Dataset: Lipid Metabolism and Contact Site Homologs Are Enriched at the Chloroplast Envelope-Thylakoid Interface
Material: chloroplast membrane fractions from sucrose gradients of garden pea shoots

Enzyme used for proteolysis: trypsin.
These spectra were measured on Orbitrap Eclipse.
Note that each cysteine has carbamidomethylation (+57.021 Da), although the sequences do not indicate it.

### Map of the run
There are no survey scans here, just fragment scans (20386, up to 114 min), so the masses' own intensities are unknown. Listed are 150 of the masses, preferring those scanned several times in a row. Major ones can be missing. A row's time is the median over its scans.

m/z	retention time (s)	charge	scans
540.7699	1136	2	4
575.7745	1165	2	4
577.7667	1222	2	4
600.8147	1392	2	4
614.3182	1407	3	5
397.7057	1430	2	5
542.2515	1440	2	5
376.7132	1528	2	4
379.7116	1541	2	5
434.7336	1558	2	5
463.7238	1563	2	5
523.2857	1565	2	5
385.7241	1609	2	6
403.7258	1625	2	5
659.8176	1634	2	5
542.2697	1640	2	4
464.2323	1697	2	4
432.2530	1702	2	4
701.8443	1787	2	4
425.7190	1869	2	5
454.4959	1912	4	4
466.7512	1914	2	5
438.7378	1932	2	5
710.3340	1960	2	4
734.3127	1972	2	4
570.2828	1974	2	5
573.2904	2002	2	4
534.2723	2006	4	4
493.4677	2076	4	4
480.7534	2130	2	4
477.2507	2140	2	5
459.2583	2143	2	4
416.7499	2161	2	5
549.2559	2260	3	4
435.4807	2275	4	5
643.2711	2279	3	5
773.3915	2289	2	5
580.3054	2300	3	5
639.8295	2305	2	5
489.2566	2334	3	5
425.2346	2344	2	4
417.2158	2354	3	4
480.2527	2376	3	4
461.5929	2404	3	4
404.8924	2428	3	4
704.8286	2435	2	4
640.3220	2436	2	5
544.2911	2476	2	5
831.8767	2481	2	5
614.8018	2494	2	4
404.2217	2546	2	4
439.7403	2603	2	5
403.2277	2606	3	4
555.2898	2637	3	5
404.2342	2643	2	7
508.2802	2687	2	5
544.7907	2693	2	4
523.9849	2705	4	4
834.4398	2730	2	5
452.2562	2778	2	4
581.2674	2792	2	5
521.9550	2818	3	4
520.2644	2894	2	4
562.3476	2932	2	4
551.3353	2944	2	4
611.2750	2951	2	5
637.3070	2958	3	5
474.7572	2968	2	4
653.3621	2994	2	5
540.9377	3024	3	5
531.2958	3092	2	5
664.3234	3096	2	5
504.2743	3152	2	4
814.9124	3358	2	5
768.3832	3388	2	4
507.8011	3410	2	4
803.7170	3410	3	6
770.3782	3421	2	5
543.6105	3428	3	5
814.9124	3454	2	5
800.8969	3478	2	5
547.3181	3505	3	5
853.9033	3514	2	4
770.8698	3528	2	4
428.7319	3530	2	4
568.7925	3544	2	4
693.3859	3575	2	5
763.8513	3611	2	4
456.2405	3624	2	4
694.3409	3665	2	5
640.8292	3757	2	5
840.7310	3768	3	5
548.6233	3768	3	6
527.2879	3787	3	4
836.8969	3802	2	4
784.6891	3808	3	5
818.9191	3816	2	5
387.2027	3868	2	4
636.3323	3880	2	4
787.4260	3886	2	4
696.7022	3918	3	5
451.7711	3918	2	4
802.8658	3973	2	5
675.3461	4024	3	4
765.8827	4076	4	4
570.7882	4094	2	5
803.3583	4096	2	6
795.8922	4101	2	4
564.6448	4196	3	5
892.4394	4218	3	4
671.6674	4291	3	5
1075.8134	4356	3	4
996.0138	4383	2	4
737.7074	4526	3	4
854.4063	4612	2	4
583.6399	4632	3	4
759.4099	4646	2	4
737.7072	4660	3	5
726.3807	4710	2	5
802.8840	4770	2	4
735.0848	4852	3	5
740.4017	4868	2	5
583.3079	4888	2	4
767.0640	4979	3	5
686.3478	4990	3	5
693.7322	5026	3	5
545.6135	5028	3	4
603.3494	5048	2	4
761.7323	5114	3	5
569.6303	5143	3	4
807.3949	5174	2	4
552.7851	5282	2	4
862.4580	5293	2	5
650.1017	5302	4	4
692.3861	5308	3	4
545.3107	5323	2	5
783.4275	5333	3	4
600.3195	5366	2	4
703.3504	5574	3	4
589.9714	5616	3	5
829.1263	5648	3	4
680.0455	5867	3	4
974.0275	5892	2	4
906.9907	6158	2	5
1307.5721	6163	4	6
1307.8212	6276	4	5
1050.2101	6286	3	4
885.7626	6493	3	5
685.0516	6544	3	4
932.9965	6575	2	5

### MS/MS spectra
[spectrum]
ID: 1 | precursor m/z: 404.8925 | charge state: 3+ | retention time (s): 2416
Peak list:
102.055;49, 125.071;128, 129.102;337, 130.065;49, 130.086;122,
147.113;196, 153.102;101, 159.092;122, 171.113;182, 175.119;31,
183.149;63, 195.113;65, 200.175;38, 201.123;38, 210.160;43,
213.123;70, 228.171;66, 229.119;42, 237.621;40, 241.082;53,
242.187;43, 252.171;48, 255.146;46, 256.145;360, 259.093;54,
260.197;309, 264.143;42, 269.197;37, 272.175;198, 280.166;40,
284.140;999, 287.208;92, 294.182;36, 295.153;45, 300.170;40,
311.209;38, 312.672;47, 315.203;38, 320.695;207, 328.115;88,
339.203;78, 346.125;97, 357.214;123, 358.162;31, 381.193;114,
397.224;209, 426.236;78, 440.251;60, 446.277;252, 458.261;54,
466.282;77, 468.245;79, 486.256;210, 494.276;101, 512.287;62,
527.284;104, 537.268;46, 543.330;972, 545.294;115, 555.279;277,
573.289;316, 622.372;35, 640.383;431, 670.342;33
Peak annotations:
immonium E: 102.055
y1-H2O: 129.102
y1-NH3: 130.086
y1: 147.113
immonium W: 159.092
int. PP: 195.113
a2: 200.175
int. VE-CO: 201.123
b2-H2O: 210.160
b2: 228.171
int. VE: 229.119
int. EE-H2O: 241.082
y2-H2O: 242.187
int. PW-CO: 256.145
int. EE: 259.093
y2: 260.197
int. WI-CO: 272.175
int. PW: 284.140
int. WI: 300.170
y5 2+: 320.695
int. EES-H2O: 328.115
b3-H2O: 339.203
int. EES: 346.125
b3: 357.214
int. VEE: 358.162
int. PPW: 381.193
int. PWI: 397.224
y3: 446.277
a4: 458.261
b4-H2O: 468.245
b4: 486.256
int. PPWI: 494.276
y4: 543.330
a5: 545.294
b5-H2O: 555.279
b5: 573.289
y5: 640.383
b6: 670.342
What it could be:
  KVEESPPWIK, very strong

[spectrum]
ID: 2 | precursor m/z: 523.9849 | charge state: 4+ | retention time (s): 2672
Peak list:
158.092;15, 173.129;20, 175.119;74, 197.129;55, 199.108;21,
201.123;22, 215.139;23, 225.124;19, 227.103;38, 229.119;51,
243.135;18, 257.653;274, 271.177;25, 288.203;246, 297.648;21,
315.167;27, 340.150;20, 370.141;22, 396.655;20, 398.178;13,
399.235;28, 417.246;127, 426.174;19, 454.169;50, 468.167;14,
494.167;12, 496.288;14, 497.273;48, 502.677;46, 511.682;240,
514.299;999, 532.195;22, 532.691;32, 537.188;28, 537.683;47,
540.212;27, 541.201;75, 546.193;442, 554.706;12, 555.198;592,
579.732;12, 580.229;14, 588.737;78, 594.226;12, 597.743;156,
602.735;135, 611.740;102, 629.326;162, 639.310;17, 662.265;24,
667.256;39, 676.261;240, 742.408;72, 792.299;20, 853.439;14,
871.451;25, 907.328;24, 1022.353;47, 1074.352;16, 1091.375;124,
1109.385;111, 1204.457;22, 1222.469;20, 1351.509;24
Peak annotations:
y1-NH3: 158.092
int. SI-CO: 173.129
y1: 175.119
int. PE-CO: 199.108
int. SI: 201.123
int. IE-CO: 215.139
int. IE-H2O: 225.124
int. PE: 227.103
int. ID: 229.119
int. IE: 243.135
y4 2+: 257.653
y2-NH3: 271.177
y2: 288.203
y5 2+: 315.167
b7 2+: 396.655
a4: 398.178
y3-H2O: 399.235
y3: 417.246
b4: 426.174
b8 2+: 454.169
y4-H2O: 496.288
y4-NH3: 497.273
b9-H2O 2+: 502.677
b9 2+: 511.682
y4: 514.299
b5: 540.212
b10-H2O 2+: 546.193
b10 2+: 555.198
b11-H2O 2+: 602.735
b11 2+: 611.740
y5: 629.326
b12-H2O 2+: 667.256
b12 2+: 676.261
y6: 742.408
b7: 792.299
y7-H2O: 853.439
y7: 871.451
b8: 907.328
b9: 1022.353
b10-H2O: 1091.375
b10: 1109.385
b11-H2O: 1204.457
b11: 1222.469
b12: 1351.509
What it could be:
  SSNHNHDDDSIEIDPELR, very strong

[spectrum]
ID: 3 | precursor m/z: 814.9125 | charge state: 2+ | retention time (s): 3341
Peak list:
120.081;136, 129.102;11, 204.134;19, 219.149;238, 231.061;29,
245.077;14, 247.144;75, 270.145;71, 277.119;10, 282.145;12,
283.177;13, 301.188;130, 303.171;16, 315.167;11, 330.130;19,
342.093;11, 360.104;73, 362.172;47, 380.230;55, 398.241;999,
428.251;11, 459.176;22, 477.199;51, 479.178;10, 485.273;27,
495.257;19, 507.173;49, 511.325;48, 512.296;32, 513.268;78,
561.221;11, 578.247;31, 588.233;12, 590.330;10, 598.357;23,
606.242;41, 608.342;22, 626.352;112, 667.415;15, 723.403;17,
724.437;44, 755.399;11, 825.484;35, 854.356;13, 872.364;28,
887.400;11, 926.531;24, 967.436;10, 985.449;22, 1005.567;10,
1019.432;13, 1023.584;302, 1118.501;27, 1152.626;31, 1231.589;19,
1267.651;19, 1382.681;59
Peak annotations:
immonium F: 120.081
y1-H2O: 129.102
y2: 204.134
a2: 219.149
int. DD: 231.061
int. DE: 245.077
b2: 247.144
y3-H2O: 283.177
y3: 301.188
int. TGGV: 315.167
int. VDD: 330.130
int. DDE-H2O: 342.093
int. DDE: 360.104
b3: 362.172
y4-H2O: 380.230
y4: 398.241
int. VDDE: 459.176
b4: 477.199
y5: 511.325
y11 2+: 512.296
int. PTTGGV: 513.268
a5: 578.247
b5-H2O: 588.233
b5: 606.242
y7: 667.415
y8: 724.437
y9: 825.484
y10: 926.531
y11-H2O: 1005.567
b10: 1019.432
y11: 1023.584
b11: 1118.501
y12: 1152.626
b12: 1231.589
y13: 1267.651
y14: 1382.681
What it could be:
  FVDDEPTTGGVIPPGK, very strong

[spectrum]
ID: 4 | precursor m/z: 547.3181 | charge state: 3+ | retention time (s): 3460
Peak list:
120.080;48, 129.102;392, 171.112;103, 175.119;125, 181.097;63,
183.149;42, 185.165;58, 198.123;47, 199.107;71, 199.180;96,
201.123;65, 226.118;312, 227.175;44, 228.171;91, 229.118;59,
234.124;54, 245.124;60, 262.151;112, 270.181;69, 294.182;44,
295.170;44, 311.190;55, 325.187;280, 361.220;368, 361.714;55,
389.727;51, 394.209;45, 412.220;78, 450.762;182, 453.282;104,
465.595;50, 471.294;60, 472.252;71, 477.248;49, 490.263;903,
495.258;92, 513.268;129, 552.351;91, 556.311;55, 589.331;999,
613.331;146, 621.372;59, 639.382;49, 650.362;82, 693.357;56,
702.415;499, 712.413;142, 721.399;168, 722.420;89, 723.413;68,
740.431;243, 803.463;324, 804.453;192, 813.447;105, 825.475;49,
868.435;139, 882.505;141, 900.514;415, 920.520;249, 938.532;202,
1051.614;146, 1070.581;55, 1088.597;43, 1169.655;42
Peak annotations:
int. TP-CO: 171.112
y1: 175.119
int. TP-H2O: 181.097
int. PQ-CO: 198.123
int. TP: 199.107
int. VE-CO: 201.123
int. PQ: 226.118
b2: 228.171
int. VE: 229.118
y2-NH3: 245.124
y2: 262.151
y5 2+: 295.170
b6-H2O 2+: 311.190
int. VPQ: 325.187
y3: 361.220
b7-H2O 2+: 361.714
int. PQVS: 412.220
y8 2+: 450.762
b4: 453.282
y4-H2O: 472.252
y4: 490.263
int. PQVST: 513.268
b5: 552.351
y5: 589.331
b6-H2O: 621.372
b6: 639.382
y6: 702.415
b7-H2O: 722.420
b7: 740.431
y7: 803.463
y8-H2O: 882.505
y8: 900.514
b9-H2O: 920.520
b9: 938.532
b10: 1051.614
y10-H2O: 1070.581
y10: 1088.597
y11-H2O: 1169.655
What it could be:
  KVPQVSTPTLVEVSR, very strong

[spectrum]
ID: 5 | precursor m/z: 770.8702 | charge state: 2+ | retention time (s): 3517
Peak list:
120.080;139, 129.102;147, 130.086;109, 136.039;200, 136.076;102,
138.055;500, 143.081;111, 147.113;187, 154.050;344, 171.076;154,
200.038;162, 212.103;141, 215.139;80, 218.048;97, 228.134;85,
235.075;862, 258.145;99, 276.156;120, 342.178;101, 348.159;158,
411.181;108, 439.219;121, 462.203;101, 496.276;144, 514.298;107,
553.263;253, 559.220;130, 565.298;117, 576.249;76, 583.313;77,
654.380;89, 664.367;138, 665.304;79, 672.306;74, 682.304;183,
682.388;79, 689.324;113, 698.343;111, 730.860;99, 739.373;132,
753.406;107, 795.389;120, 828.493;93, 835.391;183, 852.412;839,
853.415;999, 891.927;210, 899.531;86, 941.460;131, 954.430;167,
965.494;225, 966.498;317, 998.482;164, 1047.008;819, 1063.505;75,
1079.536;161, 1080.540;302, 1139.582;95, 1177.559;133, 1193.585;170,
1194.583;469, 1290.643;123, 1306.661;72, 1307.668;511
Peak annotations:
y1-H2O: 129.102
y1-NH3: 130.086
immonium Y: 136.076
y1: 147.113
b2-CH4SO: 171.076
b2: 235.075
y2-H2O: 258.145
y2: 276.156
int. LNN: 342.178
b3: 348.159
y3: 439.219
b4: 462.203
y4: 553.263
b5-NH3: 559.220
b5: 576.249
b6-NH3: 672.306
y5: 682.304
b6: 689.324
y6: 795.389
y7-NH3: 835.391
y7: 852.412
y8: 965.494
y9: 1079.536
y10: 1193.585
y11: 1306.661
What it could be:
  SM(ox)LNNLGLQ(deam)NYEK, strong

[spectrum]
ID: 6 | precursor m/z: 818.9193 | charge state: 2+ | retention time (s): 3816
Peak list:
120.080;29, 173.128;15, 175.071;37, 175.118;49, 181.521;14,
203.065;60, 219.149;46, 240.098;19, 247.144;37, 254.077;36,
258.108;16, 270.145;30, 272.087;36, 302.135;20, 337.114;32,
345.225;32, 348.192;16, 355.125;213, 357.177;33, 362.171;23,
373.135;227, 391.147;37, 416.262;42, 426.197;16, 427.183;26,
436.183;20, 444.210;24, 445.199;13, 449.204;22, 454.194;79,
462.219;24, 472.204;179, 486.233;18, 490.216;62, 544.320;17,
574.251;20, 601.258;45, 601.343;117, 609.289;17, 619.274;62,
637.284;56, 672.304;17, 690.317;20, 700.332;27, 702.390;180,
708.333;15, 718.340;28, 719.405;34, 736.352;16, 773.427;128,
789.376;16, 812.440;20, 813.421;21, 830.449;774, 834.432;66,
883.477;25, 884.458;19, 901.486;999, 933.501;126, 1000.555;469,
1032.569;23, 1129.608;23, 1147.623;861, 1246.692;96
Peak annotations:
immonium F: 120.080
a2: 175.071
y1: 175.118
b2: 203.065
int. VF-CO: 219.149
int. VF: 247.144
b3-H2O: 272.087
y3: 345.225
int. TVF: 348.192
b4-H2O: 373.135
b4: 391.147
y4: 416.262
a5: 462.219
b5-H2O: 472.204
b5: 490.216
y5: 544.320
y6: 601.343
a6: 609.289
b6-H2O: 619.274
b6: 637.284
y7: 702.390
b7-H2O: 718.340
b7: 736.352
y8: 773.427
b8-H2O: 789.376
y9-H2O: 812.440
y9-NH3: 813.421
y9: 830.449
y10-H2O: 883.477
y10-NH3: 884.458
y10: 901.486
y11: 1000.555
y12-H2O: 1129.608
y12: 1147.623
y13: 1246.692
What it could be:
  DSSTVFVAGATGQAGIR, very strong
Probably mixed in: FDDNNVVDSASTVVR, charge 2, m/z 819.39; its peaks: y7 719.405, y8 834.432, y9 933.501, y10 1032.569

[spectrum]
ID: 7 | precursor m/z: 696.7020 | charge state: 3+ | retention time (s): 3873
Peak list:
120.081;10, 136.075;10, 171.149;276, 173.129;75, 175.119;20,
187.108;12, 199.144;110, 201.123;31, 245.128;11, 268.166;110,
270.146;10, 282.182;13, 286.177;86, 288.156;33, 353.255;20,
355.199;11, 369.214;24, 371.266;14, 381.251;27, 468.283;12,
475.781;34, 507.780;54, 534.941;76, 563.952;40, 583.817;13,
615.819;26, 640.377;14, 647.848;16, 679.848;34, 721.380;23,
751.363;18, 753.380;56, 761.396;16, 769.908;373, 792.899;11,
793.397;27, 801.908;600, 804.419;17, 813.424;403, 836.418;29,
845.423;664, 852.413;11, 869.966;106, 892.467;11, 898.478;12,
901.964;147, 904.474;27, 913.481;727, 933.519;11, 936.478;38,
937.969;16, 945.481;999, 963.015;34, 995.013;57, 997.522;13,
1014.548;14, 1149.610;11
Peak annotations:
immonium F: 120.081
a2: 171.149
int. SI-CO: 173.129
y1: 175.119
int. VS: 187.108
b2: 199.144
int. SI: 201.123
y2-NH3: 245.128
b3-H2O: 268.166
int. SIS-H2O: 270.146
b3: 286.177
int. SIS: 288.156
b4-H2O: 381.251
b5-H2O: 468.283
y9-CH4SO 2+: 475.781
y9 2+: 507.780
y11-CH4SO 2+: 583.817
y11 2+: 615.819
y6-CH4SO: 640.377
y12-CH4SO 2+: 647.848
y12 2+: 679.848
y13-CH4SO 2+: 721.380
y13 2+: 753.380
y14-CH4SO 2+: 769.908
y14-H2O 2+: 792.899
y14-NH3 2+: 793.397
y14 2+: 801.908
y15-CH4SO 2+: 813.424
y15-H2O 2+: 836.418
y15 2+: 845.423
y16-CH4SO 2+: 869.966
y16 2+: 901.964
y17-CH4SO 2+: 913.481
y17-H2O 2+: 936.478
y17 2+: 945.481
y18-CH4SO 2+: 963.015
y18 2+: 995.013
y9-NH3: 997.522
y9: 1014.548
What it could be:
  VVSISPFQSEGPRPVM(ox)VSR, very strong

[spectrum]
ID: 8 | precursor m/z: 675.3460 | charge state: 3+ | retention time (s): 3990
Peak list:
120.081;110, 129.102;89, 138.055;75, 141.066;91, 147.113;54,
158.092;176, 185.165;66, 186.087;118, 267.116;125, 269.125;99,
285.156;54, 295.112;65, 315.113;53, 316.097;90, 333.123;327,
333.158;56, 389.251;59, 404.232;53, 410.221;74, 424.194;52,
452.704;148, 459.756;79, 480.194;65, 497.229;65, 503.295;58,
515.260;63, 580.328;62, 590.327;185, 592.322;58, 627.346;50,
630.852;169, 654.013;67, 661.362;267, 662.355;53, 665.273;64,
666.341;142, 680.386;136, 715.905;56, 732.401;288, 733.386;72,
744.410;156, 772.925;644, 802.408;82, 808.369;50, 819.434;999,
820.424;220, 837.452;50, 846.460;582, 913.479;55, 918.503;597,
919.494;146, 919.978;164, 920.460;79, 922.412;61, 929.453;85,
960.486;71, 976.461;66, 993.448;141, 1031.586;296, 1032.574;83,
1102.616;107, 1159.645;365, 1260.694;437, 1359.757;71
Peak annotations:
immonium F: 120.081
y1-H2O: 129.102
y1: 147.113
a2: 158.092
b2: 186.087
int. M(ox)F-CO: 267.116
b3-CH4SO: 269.125
int. GGAV: 285.156
int. M(ox)F: 295.112
b3-H2O: 315.113
b3-NH3: 316.097
b3: 333.123
int. FGGA: 333.158
y3: 389.251
y8 2+: 410.221
y9 2+: 459.756
b4: 480.194
y4: 503.295
y12 2+: 580.328
y5: 590.327
y13 2+: 630.852
parent-CH4SO 3+: 654.013
y6: 661.362
b7: 665.273
y14 2+: 680.386
y15 2+: 715.905
y7: 732.401
y16 2+: 744.410
y17 2+: 772.925
y8-NH3: 802.408
y8: 819.434
y18-H2O 2+: 837.452
y18 2+: 846.460
y9: 918.503
y19 2+: 919.978
b10: 922.412
b11-CH4SO: 929.453
b11: 993.448
y10: 1031.586
y11: 1102.616
y12: 1159.645
y13: 1260.694
y14: 1359.757
What it could be:
  NAM(ox)FGGAVTGALVSAASNNKK, very strong

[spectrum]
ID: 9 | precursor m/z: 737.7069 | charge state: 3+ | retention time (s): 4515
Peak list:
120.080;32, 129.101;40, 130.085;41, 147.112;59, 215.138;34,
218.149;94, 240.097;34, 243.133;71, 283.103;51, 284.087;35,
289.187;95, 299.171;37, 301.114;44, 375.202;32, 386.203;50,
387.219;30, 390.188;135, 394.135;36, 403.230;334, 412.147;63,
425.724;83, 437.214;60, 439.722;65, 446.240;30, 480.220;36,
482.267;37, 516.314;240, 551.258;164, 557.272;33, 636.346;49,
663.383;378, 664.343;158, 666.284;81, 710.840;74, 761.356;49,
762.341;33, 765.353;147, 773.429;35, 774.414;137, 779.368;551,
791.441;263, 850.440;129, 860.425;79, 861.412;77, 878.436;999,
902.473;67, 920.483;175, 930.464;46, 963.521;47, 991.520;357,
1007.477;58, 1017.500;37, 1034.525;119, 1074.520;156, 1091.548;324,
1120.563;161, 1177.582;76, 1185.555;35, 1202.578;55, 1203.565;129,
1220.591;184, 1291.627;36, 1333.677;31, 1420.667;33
Peak annotations:
immonium F: 120.080
y1-H2O: 129.101
y1-NH3: 130.085
y1: 147.112
int. LE-CO: 215.138
y2: 218.149
int. LE: 243.133
int. EGN-H2O: 283.103
y3: 289.187
int. INA: 299.171
int. EGN: 301.114
int. FIN: 375.202
y4-NH3: 386.203
b7 2+: 390.188
y4: 403.230
b4: 437.214
b8 2+: 439.722
int. FINA: 446.240
int. HNID: 480.220
y5: 516.314
b5: 551.258
a6: 636.346
y6: 663.383
b6: 664.343
b13 2+: 710.840
b7-H2O: 761.356
b7-NH3: 762.341
y7-NH3: 774.414
b7: 779.368
y7: 791.441
a8: 850.440
b8-H2O: 860.425
b8-NH3: 861.412
b8: 878.436
y8-H2O: 902.473
y8: 920.483
a9: 963.521
b9: 991.520
y9-NH3: 1017.500
y9: 1034.525
y10-NH3: 1074.520
y10: 1091.548
b10: 1120.563
b11: 1177.582
y11-H2O: 1202.578
y11-NH3: 1203.565
y11: 1220.591
b12: 1291.627
y12: 1333.677
b13: 1420.667
What it could be:
  LGEHNIDVLEGNEQFINAAK, very strong

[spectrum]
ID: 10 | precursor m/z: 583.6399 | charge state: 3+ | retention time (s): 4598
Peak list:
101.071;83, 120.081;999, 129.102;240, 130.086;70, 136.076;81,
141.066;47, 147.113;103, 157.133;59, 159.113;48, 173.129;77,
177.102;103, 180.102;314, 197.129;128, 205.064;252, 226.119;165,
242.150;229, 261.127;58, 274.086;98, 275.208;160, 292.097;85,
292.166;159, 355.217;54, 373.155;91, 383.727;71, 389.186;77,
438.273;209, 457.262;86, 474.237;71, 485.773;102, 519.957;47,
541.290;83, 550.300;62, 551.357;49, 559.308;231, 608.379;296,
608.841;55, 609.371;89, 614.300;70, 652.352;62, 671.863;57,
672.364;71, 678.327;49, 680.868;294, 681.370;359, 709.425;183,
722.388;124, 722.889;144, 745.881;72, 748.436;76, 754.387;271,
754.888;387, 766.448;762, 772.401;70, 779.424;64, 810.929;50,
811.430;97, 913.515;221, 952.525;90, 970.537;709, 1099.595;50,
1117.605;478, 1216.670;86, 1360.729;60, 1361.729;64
Peak annotations:
a2: 101.071
immonium F: 120.081
y1-H2O: 129.102
y1-NH3: 130.086
immonium Y: 136.076
y1: 147.113
int. M(ox)G: 205.064
b3: 242.150
int. LM(ox): 261.127
int. M(ox)GS-H2O: 274.086
y2: 275.208
int. M(ox)GS: 292.097
int. YK: 292.166
y6 2+: 355.217
y7 2+: 383.727
b4: 389.186
y3: 438.273
y8 2+: 457.262
y9 2+: 485.773
y10-H2O 2+: 550.300
y4: 551.357
y10 2+: 559.308
y5: 608.379
y11 2+: 608.841
b7-H2O: 614.300
y12 2+: 652.352
y13-H2O 2+: 671.863
y13-H2O 2+ M+1: 672.364
y13 2+: 680.868
y13 2+ M+1: 681.370
y6: 709.425
y14-CH4SO 2+: 722.388
y14-CH4SO 2+ M+1: 722.889
y7-H2O: 748.436
y14 2+: 754.387
y14 2+ M+1: 754.888
y7: 766.448
b9-CH4SO: 772.401
y15 2+: 810.929
y8: 913.515
y9-H2O: 952.525
y9: 970.537
y10-H2O: 1099.595
y10: 1117.605
y11: 1216.670
y13: 1360.729
y13 M+1: 1361.729
What it could be:
  GALM(ox)GSVFGFGTGLYKK, very strong

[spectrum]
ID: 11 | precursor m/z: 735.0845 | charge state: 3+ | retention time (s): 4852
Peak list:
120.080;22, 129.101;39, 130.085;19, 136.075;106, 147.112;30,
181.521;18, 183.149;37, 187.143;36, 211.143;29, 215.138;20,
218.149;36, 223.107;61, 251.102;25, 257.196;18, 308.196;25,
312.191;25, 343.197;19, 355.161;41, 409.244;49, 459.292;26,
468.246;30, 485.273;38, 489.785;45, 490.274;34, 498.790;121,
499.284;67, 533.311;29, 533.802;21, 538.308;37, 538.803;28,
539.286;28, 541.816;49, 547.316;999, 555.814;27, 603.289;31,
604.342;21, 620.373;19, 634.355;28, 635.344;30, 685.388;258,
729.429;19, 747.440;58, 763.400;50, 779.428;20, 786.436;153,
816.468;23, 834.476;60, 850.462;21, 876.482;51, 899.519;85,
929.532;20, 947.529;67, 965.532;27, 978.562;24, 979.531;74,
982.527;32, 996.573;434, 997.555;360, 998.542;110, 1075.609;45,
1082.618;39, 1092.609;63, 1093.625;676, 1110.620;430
Peak annotations:
immonium F: 120.080
b2 2+: 129.101
y1-NH3: 130.085
immonium Y: 136.075
y1: 147.112
int. LP-CO: 183.149
int. TL-CO: 187.143
int. LP: 211.143
int. TL: 215.138
y2: 218.149
int. SY-CO: 223.107
int. SY: 251.102
b2: 257.196
int. LPP: 308.196
int. PLT: 312.191
y6 2+: 343.197
int. PEQ: 355.161
int. PPLT: 409.244
y4: 459.292
int. PEQL: 468.246
y9-H2O 2+: 489.785
y9 2+: 498.790
b4: 533.311
y10-H2O 2+: 538.308
y10-NH3 2+: 538.803
int. PEQLA: 539.286
y10 2+: 547.316
b9 2+: 555.814
b10 2+: 604.342
b5: 634.355
int. PPLTPE: 635.344
y6: 685.388
b6-H2O: 729.429
b6: 747.440
y7: 786.436
b7-H2O: 816.468
b7: 834.476
y8: 899.519
y9-H2O: 978.562
b8-H2O: 979.531
y9: 996.573
y10-H2O: 1075.609
a9: 1082.618
b9-H2O: 1092.609
y10: 1093.625
b9: 1110.620
What it could be:
  KKFETLSYLPPLTPEQLAK, very strong

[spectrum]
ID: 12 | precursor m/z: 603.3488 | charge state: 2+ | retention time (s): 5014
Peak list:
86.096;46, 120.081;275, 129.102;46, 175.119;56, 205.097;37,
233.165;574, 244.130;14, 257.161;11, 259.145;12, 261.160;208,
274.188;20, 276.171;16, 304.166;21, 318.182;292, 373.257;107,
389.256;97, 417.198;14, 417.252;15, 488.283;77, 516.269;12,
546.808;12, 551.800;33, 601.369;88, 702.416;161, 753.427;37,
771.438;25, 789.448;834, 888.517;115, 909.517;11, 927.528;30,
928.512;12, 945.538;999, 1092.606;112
Peak annotations:
immonium L/I: 86.096
immonium F: 120.081
y1: 175.119
int. FG: 205.097
a2: 233.165
int. GVS: 244.130
y2-NH3: 257.161
b2: 261.160
y2: 274.188
int. FGV: 304.166
b3: 318.182
y3: 373.257
a4: 389.256
int. STLD: 417.198
b4: 417.252
y4: 488.283
y10 2+: 546.808
y5: 601.369
y6: 702.416
y7-H2O: 771.438
y7: 789.448
y8: 888.517
y9-H2O: 927.528
y9-NH3: 928.512
y9: 945.538
y10: 1092.606
What it could be:
  LFGVSTLDVVR, very strong

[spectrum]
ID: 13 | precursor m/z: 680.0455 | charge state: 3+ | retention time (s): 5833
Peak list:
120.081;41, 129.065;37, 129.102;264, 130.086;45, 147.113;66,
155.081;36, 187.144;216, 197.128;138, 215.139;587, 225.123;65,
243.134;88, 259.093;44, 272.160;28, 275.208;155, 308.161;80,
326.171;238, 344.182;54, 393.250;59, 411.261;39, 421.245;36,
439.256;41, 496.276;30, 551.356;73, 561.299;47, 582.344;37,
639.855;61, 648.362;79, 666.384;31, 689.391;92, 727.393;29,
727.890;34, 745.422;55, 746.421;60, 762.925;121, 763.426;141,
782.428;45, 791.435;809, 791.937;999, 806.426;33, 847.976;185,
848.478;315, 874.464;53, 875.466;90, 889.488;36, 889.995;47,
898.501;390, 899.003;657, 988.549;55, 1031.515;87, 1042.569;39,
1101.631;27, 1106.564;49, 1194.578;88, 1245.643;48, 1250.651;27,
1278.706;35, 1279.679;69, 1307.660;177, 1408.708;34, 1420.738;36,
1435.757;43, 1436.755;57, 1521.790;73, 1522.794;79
Peak annotations:
immonium F: 120.081
y1-H2O: 129.102
y1-NH3: 130.086
y1: 147.113
a2: 215.139
b2-H2O: 225.123
b2: 243.134
int. TLG: 272.160
y2: 275.208
b3-H2O: 326.171
b3: 344.182
b4-H2O: 439.256
b5-H2O: 496.276
y4: 551.356
y9 2+: 582.344
y10 2+: 639.855
y5: 666.384
y11 2+: 689.391
y12 2+: 762.925
y12 2+ M+1: 763.426
y13-H2O 2+: 782.428
y13 2+: 791.435
y13 2+ M+1: 791.937
y14 2+: 847.976
y14 2+ M+1: 848.478
y15-NH3 2+: 889.995
y15 2+: 898.501
y15 2+ M+1: 899.003
y10: 1278.706
What it could be:
  EITLGFVDLLRDDYIKK, very strong

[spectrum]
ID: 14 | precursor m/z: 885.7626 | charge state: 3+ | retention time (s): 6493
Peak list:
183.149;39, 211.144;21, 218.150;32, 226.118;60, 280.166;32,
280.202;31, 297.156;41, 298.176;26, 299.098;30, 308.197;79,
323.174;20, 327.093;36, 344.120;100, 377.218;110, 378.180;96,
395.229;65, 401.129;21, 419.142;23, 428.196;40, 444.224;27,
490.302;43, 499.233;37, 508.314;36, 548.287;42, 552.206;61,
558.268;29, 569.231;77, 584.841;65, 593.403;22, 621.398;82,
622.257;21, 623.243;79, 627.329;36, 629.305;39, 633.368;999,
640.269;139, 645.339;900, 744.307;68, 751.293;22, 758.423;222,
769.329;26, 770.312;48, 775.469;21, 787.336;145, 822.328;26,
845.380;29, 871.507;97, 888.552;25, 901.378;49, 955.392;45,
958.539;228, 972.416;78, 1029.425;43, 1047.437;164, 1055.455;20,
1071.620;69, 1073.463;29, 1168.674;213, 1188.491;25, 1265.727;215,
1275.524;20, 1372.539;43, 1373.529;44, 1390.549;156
Peak annotations:
int. PL-CO: 183.149
int. PL: 211.144
y2: 218.150
int. PQ: 226.118
int. PLS-H2O: 280.166
int. PQA: 297.156
int. PLS: 298.176
int. PPL: 308.197
y6 2+: 323.174
b4-NH3: 327.093
b4: 344.120
y3: 378.180
int. PPLS: 395.229
int. TDSD: 419.142
int. PGLC: 428.196
int. PQAF: 444.224
int. PGLCA: 499.233
int. PPLSL: 508.314
y5: 548.287
b6-NH3: 552.206
int. PQAFN: 558.268
b6: 569.231
y11 2+: 584.841
int. PPLSLL: 621.398
b7-H2O: 622.257
b7-NH3: 623.243
int. PQAFNA: 629.305
y12 2+: 633.368
b7: 640.269
y6: 645.339
y7: 758.423
b8-H2O: 769.329
b8-NH3: 770.312
b8: 787.336
y8: 871.507
b9: 901.378
b10-NH3: 955.392
y9: 958.539
b10: 972.416
b11-H2O: 1055.455
y10: 1071.620
b11: 1073.463
y11: 1168.674
b12: 1188.491
y12: 1265.727
b13: 1275.524
b14-H2O: 1372.539
b14-NH3: 1373.529
b14: 1390.549
What it could be:
  N(deam)GGNPQAFNATDSDPPLSLLPGLCAK, moderate
  NGGN(deam)PQAFNATDSDPPLSLLPGLCAK, very weak
The site of the modification is ambiguous.

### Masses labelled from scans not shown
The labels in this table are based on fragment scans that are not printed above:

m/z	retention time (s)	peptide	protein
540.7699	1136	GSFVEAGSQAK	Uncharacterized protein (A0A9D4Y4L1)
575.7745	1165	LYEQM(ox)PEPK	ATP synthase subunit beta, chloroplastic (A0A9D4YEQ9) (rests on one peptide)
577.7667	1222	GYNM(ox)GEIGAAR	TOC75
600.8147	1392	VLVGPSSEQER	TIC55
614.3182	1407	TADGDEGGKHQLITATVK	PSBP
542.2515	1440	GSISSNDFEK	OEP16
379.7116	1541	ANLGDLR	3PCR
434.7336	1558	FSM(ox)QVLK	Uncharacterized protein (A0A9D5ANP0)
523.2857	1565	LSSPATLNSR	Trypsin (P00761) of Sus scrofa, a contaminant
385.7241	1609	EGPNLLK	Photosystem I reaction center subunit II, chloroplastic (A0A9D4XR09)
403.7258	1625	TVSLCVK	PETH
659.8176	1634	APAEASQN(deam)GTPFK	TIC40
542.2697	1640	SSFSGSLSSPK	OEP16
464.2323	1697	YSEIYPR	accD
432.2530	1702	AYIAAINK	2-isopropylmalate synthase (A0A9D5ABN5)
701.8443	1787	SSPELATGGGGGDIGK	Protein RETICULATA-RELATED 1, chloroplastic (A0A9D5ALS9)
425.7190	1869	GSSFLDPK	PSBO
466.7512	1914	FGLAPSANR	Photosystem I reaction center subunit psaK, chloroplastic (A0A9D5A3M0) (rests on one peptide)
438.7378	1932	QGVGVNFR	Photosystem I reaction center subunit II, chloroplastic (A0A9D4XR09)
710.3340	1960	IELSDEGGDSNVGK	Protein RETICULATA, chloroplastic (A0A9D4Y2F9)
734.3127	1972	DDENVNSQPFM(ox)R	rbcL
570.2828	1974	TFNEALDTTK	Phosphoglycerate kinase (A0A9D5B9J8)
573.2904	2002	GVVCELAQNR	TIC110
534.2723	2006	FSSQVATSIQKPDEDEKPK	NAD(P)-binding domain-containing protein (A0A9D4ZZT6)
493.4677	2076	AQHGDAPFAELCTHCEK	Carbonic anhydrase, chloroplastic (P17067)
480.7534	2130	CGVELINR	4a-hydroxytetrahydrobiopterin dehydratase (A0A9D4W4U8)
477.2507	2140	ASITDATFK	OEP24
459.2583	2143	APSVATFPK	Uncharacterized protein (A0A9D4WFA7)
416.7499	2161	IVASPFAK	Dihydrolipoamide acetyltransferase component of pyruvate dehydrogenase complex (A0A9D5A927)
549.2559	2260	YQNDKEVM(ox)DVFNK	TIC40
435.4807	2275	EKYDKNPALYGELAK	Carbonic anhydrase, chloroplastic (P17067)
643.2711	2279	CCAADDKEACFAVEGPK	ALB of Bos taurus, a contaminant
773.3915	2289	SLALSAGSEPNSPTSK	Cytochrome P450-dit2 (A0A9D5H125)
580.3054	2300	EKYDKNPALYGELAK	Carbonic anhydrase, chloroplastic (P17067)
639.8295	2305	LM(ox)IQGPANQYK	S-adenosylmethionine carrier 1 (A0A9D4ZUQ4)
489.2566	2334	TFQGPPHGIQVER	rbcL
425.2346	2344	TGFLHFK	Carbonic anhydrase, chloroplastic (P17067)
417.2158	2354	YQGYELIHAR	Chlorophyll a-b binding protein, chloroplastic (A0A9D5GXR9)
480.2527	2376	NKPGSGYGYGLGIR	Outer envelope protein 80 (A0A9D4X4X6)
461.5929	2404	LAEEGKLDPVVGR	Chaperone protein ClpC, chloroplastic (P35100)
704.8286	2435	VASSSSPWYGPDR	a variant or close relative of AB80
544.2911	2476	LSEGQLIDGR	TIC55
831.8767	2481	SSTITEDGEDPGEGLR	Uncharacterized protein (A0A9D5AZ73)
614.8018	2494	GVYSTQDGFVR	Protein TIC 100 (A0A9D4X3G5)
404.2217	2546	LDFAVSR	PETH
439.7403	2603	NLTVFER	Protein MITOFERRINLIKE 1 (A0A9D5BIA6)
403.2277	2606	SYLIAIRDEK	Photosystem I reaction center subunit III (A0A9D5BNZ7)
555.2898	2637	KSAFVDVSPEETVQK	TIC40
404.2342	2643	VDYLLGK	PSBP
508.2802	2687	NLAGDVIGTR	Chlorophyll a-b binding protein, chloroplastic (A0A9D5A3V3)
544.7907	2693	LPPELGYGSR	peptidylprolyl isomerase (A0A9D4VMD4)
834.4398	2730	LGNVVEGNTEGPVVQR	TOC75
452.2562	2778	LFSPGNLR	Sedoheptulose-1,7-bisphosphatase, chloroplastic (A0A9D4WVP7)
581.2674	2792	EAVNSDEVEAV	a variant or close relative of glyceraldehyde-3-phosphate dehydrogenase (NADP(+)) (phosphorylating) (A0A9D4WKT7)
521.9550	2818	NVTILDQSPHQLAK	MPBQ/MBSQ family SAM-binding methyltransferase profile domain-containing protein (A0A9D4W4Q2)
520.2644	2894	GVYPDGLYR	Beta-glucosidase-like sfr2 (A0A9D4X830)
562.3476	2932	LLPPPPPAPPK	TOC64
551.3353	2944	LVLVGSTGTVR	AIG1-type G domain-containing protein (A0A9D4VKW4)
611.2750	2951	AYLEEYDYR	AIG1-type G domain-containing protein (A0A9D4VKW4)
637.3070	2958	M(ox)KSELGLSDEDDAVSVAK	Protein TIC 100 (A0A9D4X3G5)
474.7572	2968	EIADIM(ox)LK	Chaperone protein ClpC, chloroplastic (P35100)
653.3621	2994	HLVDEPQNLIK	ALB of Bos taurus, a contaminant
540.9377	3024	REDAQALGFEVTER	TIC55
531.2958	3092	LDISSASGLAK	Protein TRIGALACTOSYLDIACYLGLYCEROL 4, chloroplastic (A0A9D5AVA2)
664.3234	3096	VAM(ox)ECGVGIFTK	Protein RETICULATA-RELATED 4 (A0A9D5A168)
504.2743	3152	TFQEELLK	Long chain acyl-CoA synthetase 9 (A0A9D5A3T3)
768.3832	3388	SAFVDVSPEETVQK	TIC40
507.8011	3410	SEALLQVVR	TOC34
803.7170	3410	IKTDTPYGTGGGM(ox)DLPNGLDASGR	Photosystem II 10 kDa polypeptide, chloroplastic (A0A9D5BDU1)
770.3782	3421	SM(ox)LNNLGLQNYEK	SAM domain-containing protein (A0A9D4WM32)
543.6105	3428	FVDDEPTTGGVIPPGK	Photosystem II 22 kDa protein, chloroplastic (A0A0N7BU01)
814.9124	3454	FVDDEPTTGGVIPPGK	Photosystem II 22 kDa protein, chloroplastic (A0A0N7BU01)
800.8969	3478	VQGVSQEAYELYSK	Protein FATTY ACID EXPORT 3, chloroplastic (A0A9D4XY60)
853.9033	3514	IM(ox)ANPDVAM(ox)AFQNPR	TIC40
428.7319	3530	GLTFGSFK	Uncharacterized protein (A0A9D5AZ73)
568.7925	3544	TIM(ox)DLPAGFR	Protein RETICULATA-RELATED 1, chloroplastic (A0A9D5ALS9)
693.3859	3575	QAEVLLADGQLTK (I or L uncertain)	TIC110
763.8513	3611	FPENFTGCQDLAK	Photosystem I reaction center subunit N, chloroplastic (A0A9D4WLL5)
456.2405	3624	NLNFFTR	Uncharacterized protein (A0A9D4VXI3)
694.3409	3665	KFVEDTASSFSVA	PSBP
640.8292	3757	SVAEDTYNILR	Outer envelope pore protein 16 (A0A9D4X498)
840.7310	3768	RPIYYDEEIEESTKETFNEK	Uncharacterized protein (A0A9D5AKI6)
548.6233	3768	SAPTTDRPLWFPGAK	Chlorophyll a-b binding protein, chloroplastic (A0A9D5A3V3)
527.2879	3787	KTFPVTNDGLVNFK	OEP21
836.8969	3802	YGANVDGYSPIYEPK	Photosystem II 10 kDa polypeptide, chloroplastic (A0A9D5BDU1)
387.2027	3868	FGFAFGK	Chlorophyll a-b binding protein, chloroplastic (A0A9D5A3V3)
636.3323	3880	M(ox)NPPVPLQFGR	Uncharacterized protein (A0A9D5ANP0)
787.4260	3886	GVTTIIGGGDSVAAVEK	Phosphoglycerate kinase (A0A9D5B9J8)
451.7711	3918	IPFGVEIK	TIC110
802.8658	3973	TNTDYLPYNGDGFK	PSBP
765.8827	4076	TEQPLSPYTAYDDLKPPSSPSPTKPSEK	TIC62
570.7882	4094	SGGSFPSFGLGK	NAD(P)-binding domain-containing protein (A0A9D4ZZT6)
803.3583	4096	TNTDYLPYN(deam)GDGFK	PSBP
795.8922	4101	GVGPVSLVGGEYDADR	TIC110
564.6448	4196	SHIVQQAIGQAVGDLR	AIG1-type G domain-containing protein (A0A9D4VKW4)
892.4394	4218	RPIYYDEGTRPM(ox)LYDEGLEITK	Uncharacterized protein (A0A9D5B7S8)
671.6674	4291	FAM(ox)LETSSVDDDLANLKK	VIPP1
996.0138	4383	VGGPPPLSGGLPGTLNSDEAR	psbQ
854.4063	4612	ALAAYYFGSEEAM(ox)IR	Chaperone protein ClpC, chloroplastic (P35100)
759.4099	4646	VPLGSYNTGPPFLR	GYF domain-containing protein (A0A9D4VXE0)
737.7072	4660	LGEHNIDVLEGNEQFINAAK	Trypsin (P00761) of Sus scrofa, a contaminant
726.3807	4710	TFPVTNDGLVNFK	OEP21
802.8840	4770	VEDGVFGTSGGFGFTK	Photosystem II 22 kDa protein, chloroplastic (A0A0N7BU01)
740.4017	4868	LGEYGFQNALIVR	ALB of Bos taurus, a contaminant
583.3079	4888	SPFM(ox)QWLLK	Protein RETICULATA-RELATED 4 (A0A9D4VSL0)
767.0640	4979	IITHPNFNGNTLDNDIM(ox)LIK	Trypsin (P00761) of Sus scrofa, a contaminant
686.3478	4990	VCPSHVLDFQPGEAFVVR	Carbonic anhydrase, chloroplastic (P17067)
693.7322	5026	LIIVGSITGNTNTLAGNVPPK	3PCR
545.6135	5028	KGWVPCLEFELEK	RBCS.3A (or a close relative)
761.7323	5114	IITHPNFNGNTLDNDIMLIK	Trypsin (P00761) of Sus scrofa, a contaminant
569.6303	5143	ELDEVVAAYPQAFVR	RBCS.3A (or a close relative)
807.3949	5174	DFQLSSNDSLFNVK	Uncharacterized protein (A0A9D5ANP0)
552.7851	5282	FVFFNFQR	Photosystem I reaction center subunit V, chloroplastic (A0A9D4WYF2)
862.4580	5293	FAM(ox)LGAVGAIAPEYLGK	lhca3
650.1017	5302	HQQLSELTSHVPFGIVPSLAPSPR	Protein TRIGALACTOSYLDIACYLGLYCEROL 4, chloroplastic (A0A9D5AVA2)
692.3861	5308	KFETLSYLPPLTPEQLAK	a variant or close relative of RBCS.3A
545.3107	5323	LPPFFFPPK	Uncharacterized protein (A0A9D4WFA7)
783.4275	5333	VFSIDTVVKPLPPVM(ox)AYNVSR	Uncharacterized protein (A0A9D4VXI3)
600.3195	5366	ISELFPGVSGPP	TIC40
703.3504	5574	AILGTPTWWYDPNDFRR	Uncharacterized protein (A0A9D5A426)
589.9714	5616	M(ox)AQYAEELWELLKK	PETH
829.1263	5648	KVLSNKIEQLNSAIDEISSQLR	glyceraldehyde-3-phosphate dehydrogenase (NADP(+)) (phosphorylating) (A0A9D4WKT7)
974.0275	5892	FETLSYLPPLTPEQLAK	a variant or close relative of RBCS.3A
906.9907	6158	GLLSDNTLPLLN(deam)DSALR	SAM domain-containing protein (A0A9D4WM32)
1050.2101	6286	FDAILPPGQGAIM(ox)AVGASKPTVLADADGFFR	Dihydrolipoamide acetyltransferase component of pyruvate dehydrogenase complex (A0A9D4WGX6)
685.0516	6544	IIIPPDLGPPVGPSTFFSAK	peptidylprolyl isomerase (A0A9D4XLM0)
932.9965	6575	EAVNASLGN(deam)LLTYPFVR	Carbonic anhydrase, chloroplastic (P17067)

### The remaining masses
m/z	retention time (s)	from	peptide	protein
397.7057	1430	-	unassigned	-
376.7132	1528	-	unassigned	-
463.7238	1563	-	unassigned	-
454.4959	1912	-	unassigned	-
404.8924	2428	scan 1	KVEESPPWIK	Tyrosine/serine/threonine protein phosphatase (A0A9D4XCS0)
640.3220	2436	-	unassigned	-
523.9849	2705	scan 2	SSNHNHDDDSIEIDPELR	Uncharacterized protein (A0A9D4VXI3)
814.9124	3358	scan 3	FVDDEPTTGGVIPPGK	Photosystem II 22 kDa protein, chloroplastic (A0A0N7BU01)
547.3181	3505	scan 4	KVPQVSTPTLVEVSR	ALB of Bos taurus, a contaminant
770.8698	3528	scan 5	SM(ox)LNNLGLQ(deam)NYEK	SAM domain-containing protein (A0A9D4WM32)
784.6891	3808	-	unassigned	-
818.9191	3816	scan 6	DSSTVFVAGATGQAGIR	NAD(P)-binding domain-containing protein (A0A9D4ZZT6)
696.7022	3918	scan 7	VVSISPFQSEGPRPVM(ox)VSR	TOC34
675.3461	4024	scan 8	NAM(ox)FGGAVTGALVSAASNNKK	OEP16
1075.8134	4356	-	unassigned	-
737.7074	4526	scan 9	LGEHNIDVLEGNEQFINAAK	Trypsin (P00761) of Sus scrofa, a contaminant
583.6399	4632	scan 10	GALM(ox)GSVFGFGTGLYKK	Uncharacterized protein (A0A9D4Y4L1)
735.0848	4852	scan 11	KKFETLSYLPPLTPEQLAK	a variant or close relative of RBCS.3A
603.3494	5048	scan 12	LFGVSTLDVVR	nemdh
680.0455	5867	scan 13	EITLGFVDLLRDDYIKK	rbcL
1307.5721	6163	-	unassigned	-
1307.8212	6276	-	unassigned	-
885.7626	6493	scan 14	N(deam)GGNPQAFNATDSDPPLSLLPGLCAK (site uncertain)	Protein TRIGALACTOSYLDIACYLGLYCEROL 4, chloroplastic (A0A9D5AVA2)

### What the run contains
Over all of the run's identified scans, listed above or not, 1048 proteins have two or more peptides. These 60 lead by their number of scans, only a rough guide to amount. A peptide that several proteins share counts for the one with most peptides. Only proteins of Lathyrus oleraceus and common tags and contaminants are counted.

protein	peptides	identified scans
Albumin (ALB, P02769, Bos taurus), a common contaminant	60	369
Protein TIC110, chloroplastic (TIC110, O24303)	83	336
Chaperone protein ClpC, chloroplastic (P35100)	87	308
Ribulose bisphosphate carboxylase large chain (rbcL, P04717)	35	277
Ribulose bisphosphate carboxylase small subunit, chloroplastic 3 (RBCS.3A, P07689) (or a close relative)	22	249
Triose phosphate/phosphate translocator, chloroplastic (P21727)	9	171
AIG1-type G domain-containing protein (KIW84_071688, A0A9D4VKW4)	56	159
Acetyl-coenzyme A carboxylase carboxyl transferase subunit alpha, chloroplastic (ACCA, Q41008)	84	158
Protein TIC 40, chloroplastic (TIC40, Q8GT66)	27	154
Protein TOC75, chloroplastic (TOC75, Q43715)	41	153
Carbonic anhydrase, chloroplastic (P17067)	18	145
NAD(P)-binding domain-containing protein (KIW84_075688, A0A9D4ZZT6)	33	129
Protein RETICULATA-RELATED 4 (KIW84_074924, A0A9D5A168)	18	126
Oxygen-evolving enhancer protein 1, chloroplastic (PSBO, P14226)	21	123
Oxygen-evolving enhancer protein 2, chloroplastic (PSBP, P16059)	15	120
Plastocyanin, chloroplastic (PETE, P16002)	5	112
Armadillo-like repeats domain-containing protein (KIW84_063209, A0A9D4W7Y8)	20	108
Protochlorophyllide reductase, chloroplastic (3PCR, Q01289)	21	106
Trypsin (P00761, Sus scrofa), a common contaminant	6	104
Ribulose bisphosphate carboxylase/oxygenase activase, chloroplastic (KIW84_053606, A0A9D5AH20)	39	102
Uncharacterized protein (KIW84_076220, A0A9D4VXI3)	10	100
ATP synthase subunit alpha, chloroplastic (atpA, P08215)	25	98
Ferredoxin--NADP reductase, leaf isozyme, chloroplastic (PETH, P10933)	28	97
Chlorophyll a-b binding protein AB80, chloroplastic (AB80, P07371) (or a close relative)	16	96
Translocase of chloroplast 34 (TOC34, Q41009)	20	92
Protein RETICULATA-RELATED 1, chloroplastic (KIW84_056920, A0A9D5ALS9)	30	90
Protein TIC 55, chloroplastic (TIC55, O49931)	23	87
Membrane-associated protein VIPP1, chloroplastic (VIPP1, Q03943)	22	87
Phosphoglycerate kinase (KIW84_010283, A0A9D5B9J8)	30	85
Chlorophyll a-b binding protein, chloroplastic (KIW84_013191, A0A9D5GXR9)	14	85
Protein FATTY ACID EXPORT 3, chloroplastic (KIW84_033921, A0A9D4XY60)	19	84
MPBQ/MBSQ family SAM-binding methyltransferase profile domain-containing protein (KIW84_061622, A0A9D4W4Q2)	12	83
GYF domain-containing protein (KIW84_076767, A0A9D4VXE0)	30	82
Uncharacterized protein (KIW84_057316, A0A9D5ANP0)	27	82
Uncharacterized protein (KIW84_024496, A0A9D5B7S8)	8	82
Outer envelope protein 80 (KIW84_057916, A0A9D4X4X6)	37	81
glyceraldehyde-3-phosphate dehydrogenase (NADP(+)) (phosphorylating) (KIW84_050286, A0A9D4WKT7)	7	79
RuBisCO large subunit-binding protein subunit beta, chloroplastic (P08927)	50	78
Protein NLRC3 (KIW84_023345, A0A9D4YDX6)	33	74
Short-chain dehydrogenase TIC 32, chloroplastic (TIC32, Q6RVV4)	23	74
Uncharacterized protein (KIW84_074098, A0A9D4VSV0)	63	73
Mediator of RNA polymerase II transcription subunit 37c (KIW84_031828, A0A9D4XTA7)	49	73
K(+) efflux antiporter 2 (KIW84_045189, A0A9D4XHX9)	34	73
Long chain acyl-CoA synthetase 9 (KIW84_061175, A0A9D5A3T3)	33	73
malate dehydrogenase (nemdh, O81609)	19	73
AAA+ ATPase domain-containing protein (KIW84_050337, A0A9D5A987)	35	70
Protein TIC 62, chloroplastic (TIC62, Q8SKU2)	24	70
SLH domain-containing protein (KIW84_012805, A0A9D5BIE7)	39	66
Photosystem I reaction center subunit II, chloroplastic (KIW84_046436, A0A9D4XR09)	15	65
Protein TIC 100 (KIW84_057159, A0A9D4X3G5)	30	64
Uncharacterized protein (KIW84_064008, A0A9D4WBJ9)	46	63
SAM domain-containing protein (KIW84_052208, A0A9D4WM32)	12	63
ATP-dependent zinc metalloprotease FTSH 12 (KIW84_044279, A0A9D4XHG0)	38	62
Outer envelope pore protein 16, chloroplastic (OEP16, Q41050)	8	62
magnesium-protoporphyrin IX monomethyl ester (oxidative) cyclase (KIW84_032779, A0A9D4XUV2)	22	61
Protein RETICULATA, chloroplastic (KIW84_034296, A0A9D4Y2F9)	18	61
Chlorophyll a-b binding protein 3, chloroplastic (lhca3, Q32904)	8	61
Glyceraldehyde-3-phosphate dehydrogenase B, chloroplastic (GAPB, P12859)	27	60
Fructose-bisphosphate aldolase 2, chloroplastic (Q01517)	21	60
Chlorophyll a-b binding protein, chloroplastic (KIW84_076717, A0A9D5A3V3)	17	58